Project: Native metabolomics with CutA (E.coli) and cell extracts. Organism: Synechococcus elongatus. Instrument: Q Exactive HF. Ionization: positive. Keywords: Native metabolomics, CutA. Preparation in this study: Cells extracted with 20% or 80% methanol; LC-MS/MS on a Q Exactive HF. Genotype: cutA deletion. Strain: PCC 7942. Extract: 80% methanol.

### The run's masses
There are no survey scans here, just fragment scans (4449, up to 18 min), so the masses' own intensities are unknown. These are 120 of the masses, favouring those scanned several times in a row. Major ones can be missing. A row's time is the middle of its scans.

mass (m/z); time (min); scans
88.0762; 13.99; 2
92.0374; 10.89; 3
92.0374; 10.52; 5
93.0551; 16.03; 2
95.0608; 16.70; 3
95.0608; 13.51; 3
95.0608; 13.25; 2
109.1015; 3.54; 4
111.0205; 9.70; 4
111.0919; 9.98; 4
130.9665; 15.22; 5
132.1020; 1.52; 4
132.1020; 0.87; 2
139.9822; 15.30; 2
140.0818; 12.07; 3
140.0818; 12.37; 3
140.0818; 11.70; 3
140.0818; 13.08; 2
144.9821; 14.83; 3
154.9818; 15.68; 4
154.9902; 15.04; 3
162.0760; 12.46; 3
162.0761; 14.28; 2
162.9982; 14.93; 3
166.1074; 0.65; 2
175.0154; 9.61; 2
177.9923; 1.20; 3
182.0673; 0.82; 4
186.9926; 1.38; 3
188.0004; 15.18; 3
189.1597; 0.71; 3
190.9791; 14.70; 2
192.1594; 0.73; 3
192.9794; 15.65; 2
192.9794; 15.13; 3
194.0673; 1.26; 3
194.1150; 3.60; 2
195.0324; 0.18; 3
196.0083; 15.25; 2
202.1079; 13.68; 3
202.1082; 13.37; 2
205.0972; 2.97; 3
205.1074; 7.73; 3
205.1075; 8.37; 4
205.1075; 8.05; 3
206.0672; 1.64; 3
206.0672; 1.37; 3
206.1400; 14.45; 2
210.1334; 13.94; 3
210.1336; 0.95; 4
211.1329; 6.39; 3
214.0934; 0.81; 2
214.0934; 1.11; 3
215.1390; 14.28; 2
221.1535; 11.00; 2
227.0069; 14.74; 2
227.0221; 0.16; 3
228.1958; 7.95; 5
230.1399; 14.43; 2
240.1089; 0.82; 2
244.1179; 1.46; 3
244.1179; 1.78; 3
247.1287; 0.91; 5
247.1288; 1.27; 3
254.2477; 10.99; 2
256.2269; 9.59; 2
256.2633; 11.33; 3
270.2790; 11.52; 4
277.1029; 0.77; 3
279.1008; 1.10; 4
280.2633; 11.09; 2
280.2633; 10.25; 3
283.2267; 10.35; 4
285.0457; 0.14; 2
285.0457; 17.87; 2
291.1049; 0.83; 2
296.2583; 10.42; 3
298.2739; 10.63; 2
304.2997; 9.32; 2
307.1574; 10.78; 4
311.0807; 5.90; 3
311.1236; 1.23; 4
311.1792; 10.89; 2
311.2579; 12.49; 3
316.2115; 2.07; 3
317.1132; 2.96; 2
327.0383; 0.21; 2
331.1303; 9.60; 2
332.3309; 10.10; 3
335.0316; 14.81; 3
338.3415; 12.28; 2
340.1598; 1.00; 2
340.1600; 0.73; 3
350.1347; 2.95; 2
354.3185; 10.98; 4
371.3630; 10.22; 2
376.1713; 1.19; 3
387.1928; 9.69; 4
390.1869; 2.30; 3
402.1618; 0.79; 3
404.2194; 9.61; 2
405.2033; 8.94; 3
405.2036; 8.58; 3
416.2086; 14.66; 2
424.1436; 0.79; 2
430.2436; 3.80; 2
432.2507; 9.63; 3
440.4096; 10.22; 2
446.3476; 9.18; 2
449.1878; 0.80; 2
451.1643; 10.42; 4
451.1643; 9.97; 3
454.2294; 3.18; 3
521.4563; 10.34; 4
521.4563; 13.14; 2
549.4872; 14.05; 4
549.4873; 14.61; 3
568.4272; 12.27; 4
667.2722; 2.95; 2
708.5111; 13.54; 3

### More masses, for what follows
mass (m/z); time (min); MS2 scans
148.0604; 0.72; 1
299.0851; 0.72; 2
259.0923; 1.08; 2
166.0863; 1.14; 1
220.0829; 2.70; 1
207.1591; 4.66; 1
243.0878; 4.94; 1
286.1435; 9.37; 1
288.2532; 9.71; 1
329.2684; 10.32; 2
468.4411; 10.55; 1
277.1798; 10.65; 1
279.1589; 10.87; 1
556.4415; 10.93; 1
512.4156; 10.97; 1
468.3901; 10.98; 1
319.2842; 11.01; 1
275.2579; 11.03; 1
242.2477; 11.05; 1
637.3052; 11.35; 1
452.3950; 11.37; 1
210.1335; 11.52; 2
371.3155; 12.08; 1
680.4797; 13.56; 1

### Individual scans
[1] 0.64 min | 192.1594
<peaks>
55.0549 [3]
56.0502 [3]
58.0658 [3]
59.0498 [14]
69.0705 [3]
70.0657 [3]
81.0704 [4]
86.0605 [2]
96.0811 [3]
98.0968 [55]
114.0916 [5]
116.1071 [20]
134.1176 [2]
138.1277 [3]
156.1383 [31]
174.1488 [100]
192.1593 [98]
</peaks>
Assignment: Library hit: Triisopropanolamine; C9H21NO3; [M+H]+; C(C)(O)CN(CC(C)O)CC(C)O.
Annotated peaks: 59.0498: C3H7O+ loss of C6H15NO2; 81.0704: C6H9+; 96.0811: C6H10N+; 98.0968: C6H12N+; 114.0916: C6H12NO+; 116.1071: C6H14NO+ loss of C3H8O2; 138.1277: C9H16N+ loss of 3 H2O; 156.1383: C9H18NO+ loss of 2 H2O; 174.1488: C9H20NO2+ loss of H2O; 192.1593: C9H22NO3+ precursor

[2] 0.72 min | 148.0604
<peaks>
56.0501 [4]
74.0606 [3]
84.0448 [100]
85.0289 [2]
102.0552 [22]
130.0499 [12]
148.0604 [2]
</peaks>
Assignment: [M+H]+ of glutamic acid (C5H9NO4); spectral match. NC(CCC(=O)O)C(=O)O.
Annotated peaks: 56.0501: C3H6N+ loss of C2H4O4; 84.0448: C4H6NO+ loss of CH2O2 + H2O; 85.0289: C4H5O2+ loss of CH5NO2; 102.0552: C4H8NO2+ loss of CH2O2; 130.0499: C5H8NO3+ loss of H2O; 148.0604: C5H10NO4+ precursor

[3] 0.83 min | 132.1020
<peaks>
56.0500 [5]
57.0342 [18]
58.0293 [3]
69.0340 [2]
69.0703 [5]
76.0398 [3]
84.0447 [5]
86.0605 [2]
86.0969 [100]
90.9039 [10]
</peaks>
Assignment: Tentatively Leucine, CC(C)CC(N)C(=O)O or a related isomer (C6H13NO2, [M+H]+). Confidence 0.59.
Annotated peaks: 56.0500: C3H6N+ loss of C3H8O2; 57.0342: C3H5O+ loss of C3H9NO; 69.0703: C5H9+ loss of CH5NO2; 84.0447: C4H6NO+; 86.0969: C5H12N+ loss of CH2O2

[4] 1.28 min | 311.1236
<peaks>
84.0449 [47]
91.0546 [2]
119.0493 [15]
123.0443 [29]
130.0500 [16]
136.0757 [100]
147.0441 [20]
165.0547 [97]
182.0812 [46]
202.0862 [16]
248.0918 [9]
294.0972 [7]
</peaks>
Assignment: [M+H]+ of Glutamyltyrosine (C14H18N2O6); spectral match. NC(CCC(=O)NC(Cc1ccc(O)cc1)C(=O)O)C(=O)O.
Annotated peaks: 84.0449: C4H6NO+; 91.0546: C7H7+ benzyl/tropylium; 119.0493: C8H7O+ loss of C6H12N2O5; 123.0443: C7H7O2+ loss of C7H12N2O4; 130.0500: C5H8NO3+ (*C(=O)CCC(N)C(=O)O); 136.0757: C8H10NO+ tyrosine immonium; 147.0441: C9H7O2+ loss of C5H12N2O4; 165.0547: C9H9O3+ (*C(Cc1ccc(O)cc1)C(=O)O); 182.0812: C9H12NO3+ (*NC(Cc1ccc(O)cc1)C(=O)O); 202.0862: C12H12NO2+ loss of C2H7NO4; 248.0918: C13H14NO4+ loss of CH5NO2; 294.0972: C14H16NO6+ loss of NH3

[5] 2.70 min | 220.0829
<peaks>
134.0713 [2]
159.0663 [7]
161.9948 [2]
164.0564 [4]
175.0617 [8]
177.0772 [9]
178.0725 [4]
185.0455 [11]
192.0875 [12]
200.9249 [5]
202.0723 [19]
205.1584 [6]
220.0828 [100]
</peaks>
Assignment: Tentatively 2-amino-6-propanoyl-3H-pteridin-4-one, CCC(=O)c1cnc2nc(N)[nH]c(=O)c2n1 or a related isomer (C9H9N5O2, [M+H]+). Confidence 0.69.
Annotated peaks: 134.0713: C7H8N3+ loss of C2H2N2O2; 159.0663: C8H7N4+ loss of CH3NO2; 164.0564: C6H6N5O+ loss of C3H4O; 175.0617: C8H7N4O+ loss of CH3NO; 177.0772: C8H9N4O+ loss of HNCO; 178.0725: C7H8N5O+ loss of C2H2O; 185.0455: C9H5N4O+ loss of H2O + NH3; 192.0875: C8H10N5O+ loss of CO; 202.0723: C9H8N5O+ loss of H2O; 220.0828: C9H10N5O2+ precursor
Structure candidates for C9H9N5O2 [M+H]+, most likely first: 2-amino-6-propanoyl-3H-pteridin-4-one, CCC(=O)c1cnc2nc(N)[nH]c(=O)c2n1 (0.46); Nc1nc2n[nH]c(CC#CCO)c2c(=O)[nH]1 (0.07); other (0.47)

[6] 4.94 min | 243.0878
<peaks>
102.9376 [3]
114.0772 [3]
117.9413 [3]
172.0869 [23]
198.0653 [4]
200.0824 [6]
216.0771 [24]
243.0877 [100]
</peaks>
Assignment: [M+H]+ of C12H10N4O2, probably lumichrome, Cc1cc2nc3[nH]c(=O)[nH]c(=O)c3nc2cc1C. Confidence 0.77.
Annotated peaks: 172.0869: C10H10N3+ loss of C2HNO2; 200.0824: C11H10N3O+ loss of HNCO; 216.0771: C11H10N3O2+ loss of HCN; 243.0877: C12H11N4O2+ precursor
Structure candidates for C12H10N4O2 [M+H]+, most likely first: lumichrome, Cc1cc2nc3[nH]c(=O)[nH]c(=O)c3nc2cc1C (0.77); other (0.23)

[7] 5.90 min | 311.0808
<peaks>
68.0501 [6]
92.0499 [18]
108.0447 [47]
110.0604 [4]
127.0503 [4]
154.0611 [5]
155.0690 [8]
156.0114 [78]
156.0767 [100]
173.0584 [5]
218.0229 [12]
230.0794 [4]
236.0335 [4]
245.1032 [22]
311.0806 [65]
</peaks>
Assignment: C12H14N4O4S, seen as [M+H]+. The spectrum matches Sulfadimethoxine, COc1cc(NS(=O)(=O)c2ccc(N)cc2)nc(OC)n1 (MSI level 2). Ambiguous: Sulfadoxine (COc1ncnc(NS(=O)(=O)c2ccc(N)cc2)c1OC) fits too.
Annotated peaks: 68.0501: C4H6N+; 92.0499: C6H6N+; 108.0447: C6H6NO+; 110.0604: C6H8NO+; 127.0503: C5H7N2O2+ loss of C7H8N2O2S; 154.0611: C6H8N3O2+ loss of C6H7NO2S; 156.0114: C6H6NO2S+ loss of C6H9N3O2; 156.0767: C6H10N3O2+ loss of C6H5NO2S; 218.0229: C6H8N3O4S+ loss of C6H7N; 245.1032: C12H13N4O2+ loss of H2O2S; 311.0806: C12H15N4O4S+ precursor

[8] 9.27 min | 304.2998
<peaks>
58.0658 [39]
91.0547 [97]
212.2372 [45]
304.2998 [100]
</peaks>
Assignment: Benzododecinium, CCCCCCCCCCCC[N+](C)(C)Cc1ccccc1 or a close isomer (C21H38N, [M]+). Confidence 0.97. Likely class: Benzene and substituted derivatives.
Annotated peaks: 58.0658: C3H8N+; 91.0547: C7H7+; 212.2372: C14H30N+ loss of C7H8; 304.2998: C21H38N+ precursor

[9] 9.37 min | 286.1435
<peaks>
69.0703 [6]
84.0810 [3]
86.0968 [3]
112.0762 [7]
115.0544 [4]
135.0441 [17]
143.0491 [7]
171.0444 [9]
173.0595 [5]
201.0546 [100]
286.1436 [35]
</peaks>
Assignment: Putatively Piperine (C17H19NO3, [M+H]+): O=C(C=CC=Cc1ccc2c(c1)OCO2)N1CCCCC1.
Annotated peaks: 69.0703: C5H9+; 84.0810: C5H10N+ tetrahydropyridinium (piperidine type); 86.0968: C5H12N+ (*N1CCCCC1); 112.0762: C6H10NO+ (*C(=O)N1CCCCC1); 115.0544: C9H7+ loss of C8H13NO3; 135.0441: C8H7O2+ loss of C9H13NO; 143.0491: C10H7O+ loss of C7H13NO2; 171.0444: C11H7O2+ loss of C6H13NO; 173.0595: C11H9O2+ (*C=CC=Cc1ccc2c(c1)OCO2); 201.0546: C12H9O3+ (*C(=O)C=CC=Cc1ccc2c(c1)OCO2); 286.1436: C17H20NO3+ precursor

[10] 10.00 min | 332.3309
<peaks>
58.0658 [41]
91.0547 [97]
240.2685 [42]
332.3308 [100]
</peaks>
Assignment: Benzyl-dimethyl-tetradecylammonium, CCCCCCCCCCCCCC[N+](C)(C)Cc1ccccc1 or a close isomer (C23H42N, [M]+). Confidence 0.97. Likely class: Benzene and substituted derivatives.
Annotated peaks: 58.0658: C3H8N+; 91.0547: C7H7+; 240.2685: C16H34N+ loss of C7H8; 332.3308: C23H42N+ precursor

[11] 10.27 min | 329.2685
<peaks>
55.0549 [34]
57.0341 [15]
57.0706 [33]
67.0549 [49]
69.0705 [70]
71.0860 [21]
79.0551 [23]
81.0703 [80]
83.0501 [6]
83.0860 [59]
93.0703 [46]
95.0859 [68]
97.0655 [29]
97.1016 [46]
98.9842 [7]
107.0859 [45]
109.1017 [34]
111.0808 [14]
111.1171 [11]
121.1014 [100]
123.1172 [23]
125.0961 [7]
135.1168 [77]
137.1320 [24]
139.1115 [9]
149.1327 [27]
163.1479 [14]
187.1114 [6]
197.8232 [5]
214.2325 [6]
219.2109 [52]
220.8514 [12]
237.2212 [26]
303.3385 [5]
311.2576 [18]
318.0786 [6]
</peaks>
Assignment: Lipid MG 16:1 (C19H36O4, [M+H]+); chains and positions are not fixed. Confidence 0.98.
Annotated peaks: 55.0549: C4H7+; 57.0341: C3H5O+; 57.0706: C4H9+; 67.0549: C5H7+; 69.0705: C5H9+; 71.0860: C5H11+; 79.0551: C6H7+; 81.0703: C6H9+; 83.0501: C5H7O+; 83.0860: C6H11+; 93.0703: C7H9+; 95.0859: C7H11+; 97.0655: C6H9O+; 97.1016: C7H13+; 107.0859: C8H11+; 109.1017: C8H13+; 111.0808: C7H11O+; 111.1171: C8H15+; 121.1014: C9H13+; 123.1172: C9H15+; 125.0961: C8H13O+; 135.1168: C10H15+; 137.1320: C10H17+ loss of C9H20O4; 139.1115: C9H15O+ loss of C10H22O3; 149.1327: C11H17+; 163.1479: C12H19+; 219.2109: C16H27+; 237.2212: C16H29O+ loss of C3H8O3

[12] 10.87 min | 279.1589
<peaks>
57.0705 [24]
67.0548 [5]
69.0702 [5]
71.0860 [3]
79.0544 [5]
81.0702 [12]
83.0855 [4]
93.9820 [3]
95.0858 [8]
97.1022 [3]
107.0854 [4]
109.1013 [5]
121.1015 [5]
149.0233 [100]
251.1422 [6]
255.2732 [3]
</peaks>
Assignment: Level 3: C16H22O4 | [M+H]+ | Dibutyl phthalate or isomer | CCCCOC(=O)c1ccccc1C(=O)OCCCC.
Annotated peaks: 57.0705: C4H9+; 67.0548: C5H7+; 69.0702: C5H9+; 79.0544: C6H7+; 81.0702: C6H9+ loss of C10H14O4; 95.0858: C7H11+ loss of C9H12O4; 109.1013: C8H13+ loss of C8H10O4; 121.1015: C9H13+ loss of C7H10O4; 149.0233: C8H5O3+ loss of C8H18O

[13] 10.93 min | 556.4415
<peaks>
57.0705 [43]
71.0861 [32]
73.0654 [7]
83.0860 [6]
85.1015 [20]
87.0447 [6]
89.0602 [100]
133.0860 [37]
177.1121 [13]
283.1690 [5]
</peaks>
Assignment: Tentatively Octaethylene glycol monododecyl ether, CCCCCCCCCCCCOCCOCCOCCOCCOCCOCCOCCOCCO or a related isomer (C28H58O9, [M+NH4]+). Confidence 0.53.
Annotated peaks: 57.0705: C4H9+; 71.0861: C5H11+; 73.0654: C4H9O+; 83.0860: C6H11+; 85.1015: C6H13+; 87.0447: C4H7O2+; 89.0602: C4H9O2+; 133.0860: C6H13O3+; 177.1121: C8H17O4+
Structure candidates for C28H58O9 [M+NH4]+, most likely first: Octaethylene glycol monododecyl ether, CCCCCCCCCCCCOCCOCCOCCOCCOCCOCCOCCOCCO (0.44); other (0.56)

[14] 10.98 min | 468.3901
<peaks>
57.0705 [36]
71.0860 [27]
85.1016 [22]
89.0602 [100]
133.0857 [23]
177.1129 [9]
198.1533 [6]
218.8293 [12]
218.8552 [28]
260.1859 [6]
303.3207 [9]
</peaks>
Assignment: Tentatively Hexaethylene glycol monododecyl ether, CCCCCCCCCCCCOCCOCCOCCOCCOCCOCCO or a related isomer (C24H50O7, [M+NH4]+). Confidence 0.52.
Annotated peaks: 57.0705: C4H9+; 71.0860: C5H11+; 85.1016: C6H13+
Structure candidates for C24H50O7 [M+NH4]+, most likely first: Hexaethylene glycol monododecyl ether, CCCCCCCCCCCCOCCOCCOCCOCCOCCOCCO (0.33); other (0.67)

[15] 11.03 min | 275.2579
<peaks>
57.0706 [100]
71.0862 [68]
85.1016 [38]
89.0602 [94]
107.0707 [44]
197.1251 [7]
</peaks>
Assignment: Tentatively 2-(2-dodecoxyethoxy)ethanol, CCCCCCCCCCCCOCCOCCO or a related isomer (C16H34O3, [M+H]+). Confidence 0.51.
Annotated peaks: 57.0706: C4H9+; 71.0862: C5H11+; 85.1016: C6H13+ loss of C10H22O3; 107.0707: C4H11O3+ loss of C12H24
Structure candidates for C16H34O3 [M+H]+, most likely first: 2-(2-dodecoxyethoxy)ethanol, CCCCCCCCCCCCOCCOCCO (0.45); other (0.55)

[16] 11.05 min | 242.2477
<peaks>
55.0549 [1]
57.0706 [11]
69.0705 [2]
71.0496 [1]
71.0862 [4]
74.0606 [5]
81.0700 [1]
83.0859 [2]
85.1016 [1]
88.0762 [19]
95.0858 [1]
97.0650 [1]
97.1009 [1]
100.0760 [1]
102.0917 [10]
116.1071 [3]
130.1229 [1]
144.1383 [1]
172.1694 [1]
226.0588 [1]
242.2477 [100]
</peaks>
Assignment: Tentatively Pentadecanamide, CCCCCCCCCCCCCCC(N)=O or a related isomer (C15H31NO, [M+H]+). Confidence 0.53.
Annotated peaks: 55.0549: C4H7+ loss of C11H25NO; 57.0706: C4H9+ loss of C11H23NO; 69.0705: C5H9+ loss of C10H23NO; 71.0496: C4H7O+ loss of C11H25N; 71.0862: C5H11+ loss of C10H21NO; 74.0606: C3H8NO+ loss of C12H24; 83.0859: C6H11+ loss of C9H21NO; 85.1016: C6H13+ loss of C9H19NO; 88.0762: C4H10NO+ loss of C11H22; 95.0858: C7H11+; 97.0650: C6H9O+; 100.0760: C5H10NO+ loss of C10H22; 102.0917: C5H12NO+ loss of C10H20; 116.1071: C6H14NO+ loss of C9H18; 130.1229: C7H16NO+ loss of C8H16; 242.2477: C15H32NO+ precursor
Structure candidates for C15H31NO [M+H]+, most likely first: Pentadecanamide, CCCCCCCCCCCCCCC(N)=O (0.29); other (0.71)

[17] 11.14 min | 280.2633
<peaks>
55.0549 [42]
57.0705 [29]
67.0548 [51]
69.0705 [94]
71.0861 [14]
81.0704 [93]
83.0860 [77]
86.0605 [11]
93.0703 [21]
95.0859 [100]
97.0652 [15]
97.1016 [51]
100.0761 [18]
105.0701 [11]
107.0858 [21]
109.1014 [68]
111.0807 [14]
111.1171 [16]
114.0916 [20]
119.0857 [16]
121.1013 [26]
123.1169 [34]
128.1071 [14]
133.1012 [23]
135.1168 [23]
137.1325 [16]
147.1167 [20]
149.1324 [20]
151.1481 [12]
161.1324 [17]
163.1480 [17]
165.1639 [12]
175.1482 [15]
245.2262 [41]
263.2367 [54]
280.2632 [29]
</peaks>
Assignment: A weak lead: FA 18:2 amide, C18H33NO, [M+H]+. Confidence 0.66.
Annotated peaks: 55.0549: C4H7+; 57.0705: C4H9+; 67.0548: C5H7+; 69.0705: C5H9+; 71.0861: C5H11+; 81.0704: C6H9+ loss of C12H25NO; 83.0860: C6H11+ loss of C12H23NO; 86.0605: C4H8NO+ loss of C14H26; 93.0703: C7H9+ loss of C11H25NO; 95.0859: C7H11+ loss of C11H23NO; 97.0652: C6H9O+ loss of C12H25N; 97.1016: C7H13+ loss of C11H21NO; 100.0761: C5H10NO+ loss of C13H24; 105.0701: C8H9+; 107.0858: C8H11+ loss of C10H23NO; 109.1014: C8H13+ loss of C10H21NO; 111.0807: C7H11O+ loss of C11H23N; 111.1171: C8H15+ loss of C10H19NO; 114.0916: C6H12NO+ loss of C12H22; 119.0857: C9H11+; 121.1013: C9H13+ loss of C9H21NO; 123.1169: C9H15+ loss of C9H19NO; 128.1071: C7H14NO+ loss of C11H20; 133.1012: C10H13+; 135.1168: C10H15+ loss of C8H19NO; 137.1325: C10H17+ loss of C8H17NO; 147.1167: C11H15+; 149.1324: C11H17+ loss of C7H17NO; 151.1481: C11H19+ loss of C7H15NO; 163.1480: C12H19+ loss of C6H15NO; 165.1639: C12H21+ loss of C6H13NO; 245.2262: C18H29+ loss of H2O + NH3; 263.2367: C18H31O+ loss of NH3; 280.2632: C18H34NO+ precursor

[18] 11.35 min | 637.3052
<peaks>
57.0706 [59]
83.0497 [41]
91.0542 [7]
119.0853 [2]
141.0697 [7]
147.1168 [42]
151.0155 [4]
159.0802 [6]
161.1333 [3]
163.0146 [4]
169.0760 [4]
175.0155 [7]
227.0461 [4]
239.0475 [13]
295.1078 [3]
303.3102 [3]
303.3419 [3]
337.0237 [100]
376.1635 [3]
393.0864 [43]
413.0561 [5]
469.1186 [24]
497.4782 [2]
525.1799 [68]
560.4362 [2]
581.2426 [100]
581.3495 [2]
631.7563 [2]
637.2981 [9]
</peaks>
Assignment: [M+H]+ of C33H50O8P2; best candidate, uncertain: CC(C)(C)c1ccc(OP2(=O)OCC3(CO2)COP(=O)(Oc2ccc(C(C)(C)C)cc2C(C)(C)C)OC3)c(C(C)(C)C)c1. Confidence 0.64.
Annotated peaks: 57.0706: C4H9+; 83.0497: C5H7O+; 91.0542: C7H7+; 141.0697: C11H9+; 147.1168: C11H15+; 151.0155: C4H8O4P+; 159.0802: C11H11O+; 175.0155: C6H8O4P+; 239.0475: C11H12O4P+; 337.0237: C11H15O8P2+; 393.0864: C15H23O8P2+; 413.0561: C17H19O8P2+; 469.1186: C21H27O8P2+ loss of C12H24; 525.1799: C25H35O8P2+ loss of C8H16; 581.2426: C29H43O8P2+ loss of C4H8
Structure candidates for C33H50O8P2 [M+H]+, most likely first: CC(C)(C)c1ccc(OP2(=O)OCC3(CO2)COP(=O)(Oc2ccc(C(C)(C)C)cc2C(C)(C)C)OC3)c(C(C)(C)C)c1 (0.64); other (0.36)

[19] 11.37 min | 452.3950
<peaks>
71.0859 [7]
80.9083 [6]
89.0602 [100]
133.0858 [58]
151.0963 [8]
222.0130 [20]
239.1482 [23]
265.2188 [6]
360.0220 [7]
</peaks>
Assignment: Tentatively CCCCCCCCCCCCCCOCCOCCOCCOCCOCCO or a related isomer (C24H50O6, [M+NH4]+). Confidence 0.52.
Annotated peaks: 71.0859: C5H11+; 151.0963: C6H15O4+
Structure candidates for C24H50O6 [M+NH4]+, most likely first: CCCCCCCCCCCCCCOCCOCCOCCOCCOCCO (0.42); other (0.58)

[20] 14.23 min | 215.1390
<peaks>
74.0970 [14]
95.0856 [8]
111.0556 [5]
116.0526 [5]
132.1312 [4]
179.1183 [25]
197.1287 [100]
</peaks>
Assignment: [M+H]+ of C10H18N2O3, probably Dethiobiotin, CC1NC(=O)NC1CCCCCC(=O)O. Confidence 0.79.
Annotated peaks: 74.0970: C4H12N+ loss of C6H7NO3; 95.0856: C7H11+ loss of C3H8N2O3; 111.0556: C5H7N2O+ loss of C5H12O2; 179.1183: C10H15N2O+ loss of 2 H2O; 197.1287: C10H17N2O2+ loss of H2O
Structure candidates for C10H18N2O3 [M+H]+, most likely first: Dethiobiotin, CC1NC(=O)NC1CCCCCC(=O)O (0.79); other (0.21)

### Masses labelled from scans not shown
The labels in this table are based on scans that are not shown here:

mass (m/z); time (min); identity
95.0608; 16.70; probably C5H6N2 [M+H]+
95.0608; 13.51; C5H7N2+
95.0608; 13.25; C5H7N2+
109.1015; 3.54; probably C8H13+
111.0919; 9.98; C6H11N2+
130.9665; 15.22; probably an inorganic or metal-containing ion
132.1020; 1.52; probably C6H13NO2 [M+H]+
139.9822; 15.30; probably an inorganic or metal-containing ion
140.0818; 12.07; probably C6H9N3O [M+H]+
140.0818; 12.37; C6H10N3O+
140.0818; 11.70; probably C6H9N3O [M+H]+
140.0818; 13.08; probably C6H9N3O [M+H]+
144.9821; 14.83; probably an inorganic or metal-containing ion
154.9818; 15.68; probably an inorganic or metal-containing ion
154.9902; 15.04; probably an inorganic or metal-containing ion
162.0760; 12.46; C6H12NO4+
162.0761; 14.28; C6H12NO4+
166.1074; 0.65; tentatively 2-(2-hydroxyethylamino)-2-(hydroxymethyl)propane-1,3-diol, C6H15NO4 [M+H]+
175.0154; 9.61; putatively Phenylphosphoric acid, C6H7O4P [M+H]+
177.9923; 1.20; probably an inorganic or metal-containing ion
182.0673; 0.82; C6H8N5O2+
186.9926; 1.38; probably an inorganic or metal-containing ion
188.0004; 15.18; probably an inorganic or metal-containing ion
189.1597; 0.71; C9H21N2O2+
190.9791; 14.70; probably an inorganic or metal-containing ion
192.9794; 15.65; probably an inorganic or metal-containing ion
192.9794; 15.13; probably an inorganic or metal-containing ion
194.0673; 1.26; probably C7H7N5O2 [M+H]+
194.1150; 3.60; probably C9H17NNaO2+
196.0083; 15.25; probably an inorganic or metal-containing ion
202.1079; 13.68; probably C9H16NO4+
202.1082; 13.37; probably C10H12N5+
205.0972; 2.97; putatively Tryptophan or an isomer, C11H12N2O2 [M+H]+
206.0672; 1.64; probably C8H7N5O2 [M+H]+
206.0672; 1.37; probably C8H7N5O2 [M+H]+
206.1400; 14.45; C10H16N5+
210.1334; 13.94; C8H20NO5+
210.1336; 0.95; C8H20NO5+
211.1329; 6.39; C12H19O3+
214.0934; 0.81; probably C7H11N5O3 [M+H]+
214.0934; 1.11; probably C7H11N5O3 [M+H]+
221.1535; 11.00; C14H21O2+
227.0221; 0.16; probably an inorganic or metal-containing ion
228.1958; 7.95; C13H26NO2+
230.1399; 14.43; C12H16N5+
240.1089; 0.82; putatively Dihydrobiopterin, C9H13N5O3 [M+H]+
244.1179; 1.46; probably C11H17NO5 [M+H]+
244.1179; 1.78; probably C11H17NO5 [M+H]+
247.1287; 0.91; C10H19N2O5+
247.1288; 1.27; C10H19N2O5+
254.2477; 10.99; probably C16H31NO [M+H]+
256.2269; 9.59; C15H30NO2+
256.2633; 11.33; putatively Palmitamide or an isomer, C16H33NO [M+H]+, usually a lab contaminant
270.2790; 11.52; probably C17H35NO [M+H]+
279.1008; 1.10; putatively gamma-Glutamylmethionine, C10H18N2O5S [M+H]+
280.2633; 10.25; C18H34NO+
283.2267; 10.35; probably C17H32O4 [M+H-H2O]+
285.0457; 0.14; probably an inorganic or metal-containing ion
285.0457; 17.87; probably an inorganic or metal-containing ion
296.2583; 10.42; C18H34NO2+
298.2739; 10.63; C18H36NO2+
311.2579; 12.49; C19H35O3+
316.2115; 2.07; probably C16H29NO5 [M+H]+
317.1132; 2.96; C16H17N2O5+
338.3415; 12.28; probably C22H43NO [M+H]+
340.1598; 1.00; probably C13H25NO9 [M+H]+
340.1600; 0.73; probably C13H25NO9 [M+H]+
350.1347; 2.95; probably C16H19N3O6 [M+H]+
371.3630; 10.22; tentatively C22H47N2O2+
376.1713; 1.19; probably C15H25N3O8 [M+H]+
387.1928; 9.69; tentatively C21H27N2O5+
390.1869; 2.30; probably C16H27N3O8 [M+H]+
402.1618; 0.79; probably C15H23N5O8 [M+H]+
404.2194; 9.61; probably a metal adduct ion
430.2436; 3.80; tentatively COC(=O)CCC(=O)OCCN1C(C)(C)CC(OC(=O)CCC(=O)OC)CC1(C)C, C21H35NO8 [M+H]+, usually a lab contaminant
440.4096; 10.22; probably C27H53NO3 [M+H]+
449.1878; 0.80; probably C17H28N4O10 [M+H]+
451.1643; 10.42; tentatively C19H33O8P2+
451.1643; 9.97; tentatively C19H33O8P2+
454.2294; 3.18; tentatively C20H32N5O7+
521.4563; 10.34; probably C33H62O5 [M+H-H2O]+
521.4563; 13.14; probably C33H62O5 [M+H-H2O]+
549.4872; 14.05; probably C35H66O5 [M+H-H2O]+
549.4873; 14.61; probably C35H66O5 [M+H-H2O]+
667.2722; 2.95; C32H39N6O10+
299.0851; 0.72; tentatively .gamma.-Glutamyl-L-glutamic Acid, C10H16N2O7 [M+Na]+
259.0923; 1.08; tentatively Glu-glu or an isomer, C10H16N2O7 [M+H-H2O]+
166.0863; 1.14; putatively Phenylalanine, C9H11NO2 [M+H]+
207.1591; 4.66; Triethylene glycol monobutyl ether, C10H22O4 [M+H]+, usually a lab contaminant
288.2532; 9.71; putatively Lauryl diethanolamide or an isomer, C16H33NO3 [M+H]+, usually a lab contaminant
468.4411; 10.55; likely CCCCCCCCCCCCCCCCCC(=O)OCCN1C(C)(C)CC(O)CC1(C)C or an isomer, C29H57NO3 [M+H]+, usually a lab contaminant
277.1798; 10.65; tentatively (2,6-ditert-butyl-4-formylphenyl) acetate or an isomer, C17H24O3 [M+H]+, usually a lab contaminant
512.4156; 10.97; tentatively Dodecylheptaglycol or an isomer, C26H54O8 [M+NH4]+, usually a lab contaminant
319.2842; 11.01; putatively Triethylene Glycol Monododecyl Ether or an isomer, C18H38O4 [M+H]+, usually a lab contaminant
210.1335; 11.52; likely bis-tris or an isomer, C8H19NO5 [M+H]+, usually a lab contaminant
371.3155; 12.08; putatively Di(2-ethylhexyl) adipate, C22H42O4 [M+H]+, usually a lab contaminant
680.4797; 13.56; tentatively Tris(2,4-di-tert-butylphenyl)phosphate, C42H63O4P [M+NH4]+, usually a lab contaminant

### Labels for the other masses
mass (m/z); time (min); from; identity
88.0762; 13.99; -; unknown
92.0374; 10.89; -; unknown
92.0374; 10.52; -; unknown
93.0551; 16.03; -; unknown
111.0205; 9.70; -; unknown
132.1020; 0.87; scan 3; tentatively Leucine or an isomer, C6H13NO2 [M+H]+
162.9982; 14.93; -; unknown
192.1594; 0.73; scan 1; putatively Triisopropanolamine, C9H21NO3 [M+H]+, usually a lab contaminant
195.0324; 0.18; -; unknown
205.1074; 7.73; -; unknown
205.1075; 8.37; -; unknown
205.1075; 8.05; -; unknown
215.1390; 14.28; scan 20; likely Dethiobiotin, C10H18N2O3 [M+H]+
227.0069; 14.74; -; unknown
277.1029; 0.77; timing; probably [M+H]+ of the molecule that gives 299.0851 (tentatively .gamma.-Glutamyl-L-glutamic Acid)
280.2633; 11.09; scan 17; tentatively FA 18:2 amide, C18H33NO [M+H]+
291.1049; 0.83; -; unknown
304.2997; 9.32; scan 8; Benzododecinium or an isomer, C21H38N [M]+, usually a lab contaminant
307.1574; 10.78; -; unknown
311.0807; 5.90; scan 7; putatively Sulfadimethoxine or an isomer, C12H14N4O4S [M+H]+, often an added standard
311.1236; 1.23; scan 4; putatively Glutamyltyrosine, C14H18N2O6 [M+H]+
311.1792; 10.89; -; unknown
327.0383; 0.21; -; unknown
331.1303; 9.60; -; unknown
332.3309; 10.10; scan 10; Benzyl-dimethyl-tetradecylammonium or an isomer, C23H42N [M]+, usually a lab contaminant
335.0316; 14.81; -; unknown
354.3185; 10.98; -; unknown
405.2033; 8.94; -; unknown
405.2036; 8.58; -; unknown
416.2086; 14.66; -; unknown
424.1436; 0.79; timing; probably [M+Na]+ of the molecule that gives 402.1618 (C15H23N5O8)
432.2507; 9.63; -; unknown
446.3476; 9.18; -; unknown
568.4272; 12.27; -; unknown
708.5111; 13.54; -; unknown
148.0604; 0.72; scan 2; putatively glutamic acid, C5H9NO4 [M+H]+
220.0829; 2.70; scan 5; tentatively 2-amino-6-propanoyl-3H-pteridin-4-one or an isomer, C9H9N5O2 [M+H]+
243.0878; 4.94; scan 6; likely lumichrome, C12H10N4O2 [M+H]+
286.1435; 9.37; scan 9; putatively Piperine, C17H19NO3 [M+H]+
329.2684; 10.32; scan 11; MG 16:1, C19H36O4 [M+H]+
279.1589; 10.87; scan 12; tentatively Dibutyl phthalate or an isomer, C16H22O4 [M+H]+, usually a lab contaminant
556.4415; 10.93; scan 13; tentatively Octaethylene glycol monododecyl ether or an isomer, C28H58O9 [M+NH4]+, usually a lab contaminant
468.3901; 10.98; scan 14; tentatively Hexaethylene glycol monododecyl ether or an isomer, C24H50O7 [M+NH4]+, usually a lab contaminant
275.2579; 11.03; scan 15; tentatively 2-(2-dodecoxyethoxy)ethanol or an isomer, C16H34O3 [M+H]+, usually a lab contaminant
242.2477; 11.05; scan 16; tentatively Pentadecanamide or an isomer, C15H31NO [M+H]+
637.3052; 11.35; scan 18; tentatively CC(C)(C)c1ccc(OP2(=O)OCC3(CO2)COP(=O)(Oc2ccc(C(C)(C)C)cc2C(C)(C)C)OC3)c(C(C)(C)C)c1, C33H50O8P2 [M+H]+, usually a lab contaminant
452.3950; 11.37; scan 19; tentatively CCCCCCCCCCCCCCOCCOCCOCCOCCOCCO or an isomer, C24H50O6 [M+NH4]+, usually a lab contaminant

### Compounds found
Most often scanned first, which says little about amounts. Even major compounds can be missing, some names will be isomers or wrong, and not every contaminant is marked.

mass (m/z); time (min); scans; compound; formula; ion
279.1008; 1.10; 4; putatively gamma-Glutamylmethionine; C10H18N2O5S; [M+H]+
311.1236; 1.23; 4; putatively Glutamyltyrosine; C14H18N2O6; [M+H]+
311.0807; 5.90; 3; putatively Sulfadimethoxine or an isomer, often an added standard; C12H14N4O4S; [M+H]+
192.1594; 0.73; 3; putatively Triisopropanolamine, usually a lab contaminant; C9H21NO3; [M+H]+
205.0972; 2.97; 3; putatively Tryptophan or an isomer; C11H12N2O2; [M+H]+
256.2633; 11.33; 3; putatively Palmitamide or an isomer, usually a lab contaminant; C16H33NO; [M+H]+
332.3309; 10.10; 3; Benzyl-dimethyl-tetradecylammonium or an isomer, usually a lab contaminant; C23H42N; [M]+
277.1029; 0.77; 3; tentatively .gamma.-Glutamyl-L-glutamic Acid; C10H16N2O7; probably [M+H]+
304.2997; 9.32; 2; Benzododecinium or an isomer, usually a lab contaminant; C21H38N; [M]+
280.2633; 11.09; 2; tentatively FA 18:2 amide; C18H33NO; [M+H]+
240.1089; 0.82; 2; putatively Dihydrobiopterin; C9H13N5O3; [M+H]+
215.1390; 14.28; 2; likely Dethiobiotin; C10H18N2O3; [M+H]+
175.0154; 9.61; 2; putatively Phenylphosphoric acid; C6H7O4P; [M+H]+
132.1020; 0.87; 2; tentatively Leucine or an isomer; C6H13NO2; [M+H]+
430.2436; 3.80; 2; tentatively COC(=O)CCC(=O)OCCN1C(C)(C)CC(OC(=O)CCC(=O)OC)CC1(C)C, usually a lab contaminant; C21H35NO8; [M+H]+
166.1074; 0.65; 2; tentatively 2-(2-hydroxyethylamino)-2-(hydroxymethyl)propane-1,3-diol; C6H15NO4; [M+H]+
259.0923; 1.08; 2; tentatively Glu-glu or an isomer; C10H16N2O7; [M+H-H2O]+
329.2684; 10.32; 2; MG 16:1; C19H36O4; [M+H]+
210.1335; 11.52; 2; likely bis-tris or an isomer, usually a lab contaminant; C8H19NO5; [M+H]+
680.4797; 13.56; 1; tentatively Tris(2,4-di-tert-butylphenyl)phosphate, usually a lab contaminant; C42H63O4P; [M+NH4]+
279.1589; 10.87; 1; tentatively Dibutyl phthalate or an isomer, usually a lab contaminant; C16H22O4; [M+H]+
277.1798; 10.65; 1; tentatively (2,6-ditert-butyl-4-formylphenyl) acetate or an isomer, usually a lab contaminant; C17H24O3; [M+H]+
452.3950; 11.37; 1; tentatively CCCCCCCCCCCCCCOCCOCCOCCOCCOCCO or an isomer, usually a lab contaminant; C24H50O6; [M+NH4]+
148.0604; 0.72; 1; putatively glutamic acid; C5H9NO4; [M+H]+
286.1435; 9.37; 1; putatively Piperine; C17H19NO3; [M+H]+
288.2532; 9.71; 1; putatively Lauryl diethanolamide or an isomer, usually a lab contaminant; C16H33NO3; [M+H]+
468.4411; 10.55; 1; likely CCCCCCCCCCCCCCCCCC(=O)OCCN1C(C)(C)CC(O)CC1(C)C or an isomer, usually a lab contaminant; C29H57NO3; [M+H]+
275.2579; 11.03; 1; tentatively 2-(2-dodecoxyethoxy)ethanol or an isomer, usually a lab contaminant; C16H34O3; [M+H]+
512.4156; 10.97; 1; tentatively Dodecylheptaglycol or an isomer, usually a lab contaminant; C26H54O8; [M+NH4]+
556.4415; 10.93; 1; tentatively Octaethylene glycol monododecyl ether or an isomer, usually a lab contaminant; C28H58O9; [M+NH4]+
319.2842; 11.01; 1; putatively Triethylene Glycol Monododecyl Ether or an isomer, usually a lab contaminant; C18H38O4; [M+H]+
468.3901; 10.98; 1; tentatively Hexaethylene glycol monododecyl ether or an isomer, usually a lab contaminant; C24H50O7; [M+NH4]+
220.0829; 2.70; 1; tentatively 2-amino-6-propanoyl-3H-pteridin-4-one or an isomer; C9H9N5O2; [M+H]+
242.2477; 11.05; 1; tentatively Pentadecanamide or an isomer; C15H31NO; [M+H]+
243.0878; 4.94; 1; likely lumichrome; C12H10N4O2; [M+H]+
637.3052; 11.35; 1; tentatively CC(C)(C)c1ccc(OP2(=O)OCC3(CO2)COP(=O)(Oc2ccc(C(C)(C)C)cc2C(C)(C)C)OC3)c(C(C)(C)C)c1, usually a lab contaminant; C33H50O8P2; [M+H]+
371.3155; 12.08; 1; putatively Di(2-ethylhexyl) adipate, usually a lab contaminant; C22H42O4; [M+H]+
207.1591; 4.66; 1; Triethylene glycol monobutyl ether, usually a lab contaminant; C10H22O4; [M+H]+
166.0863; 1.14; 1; putatively Phenylalanine; C9H11NO2; [M+H]+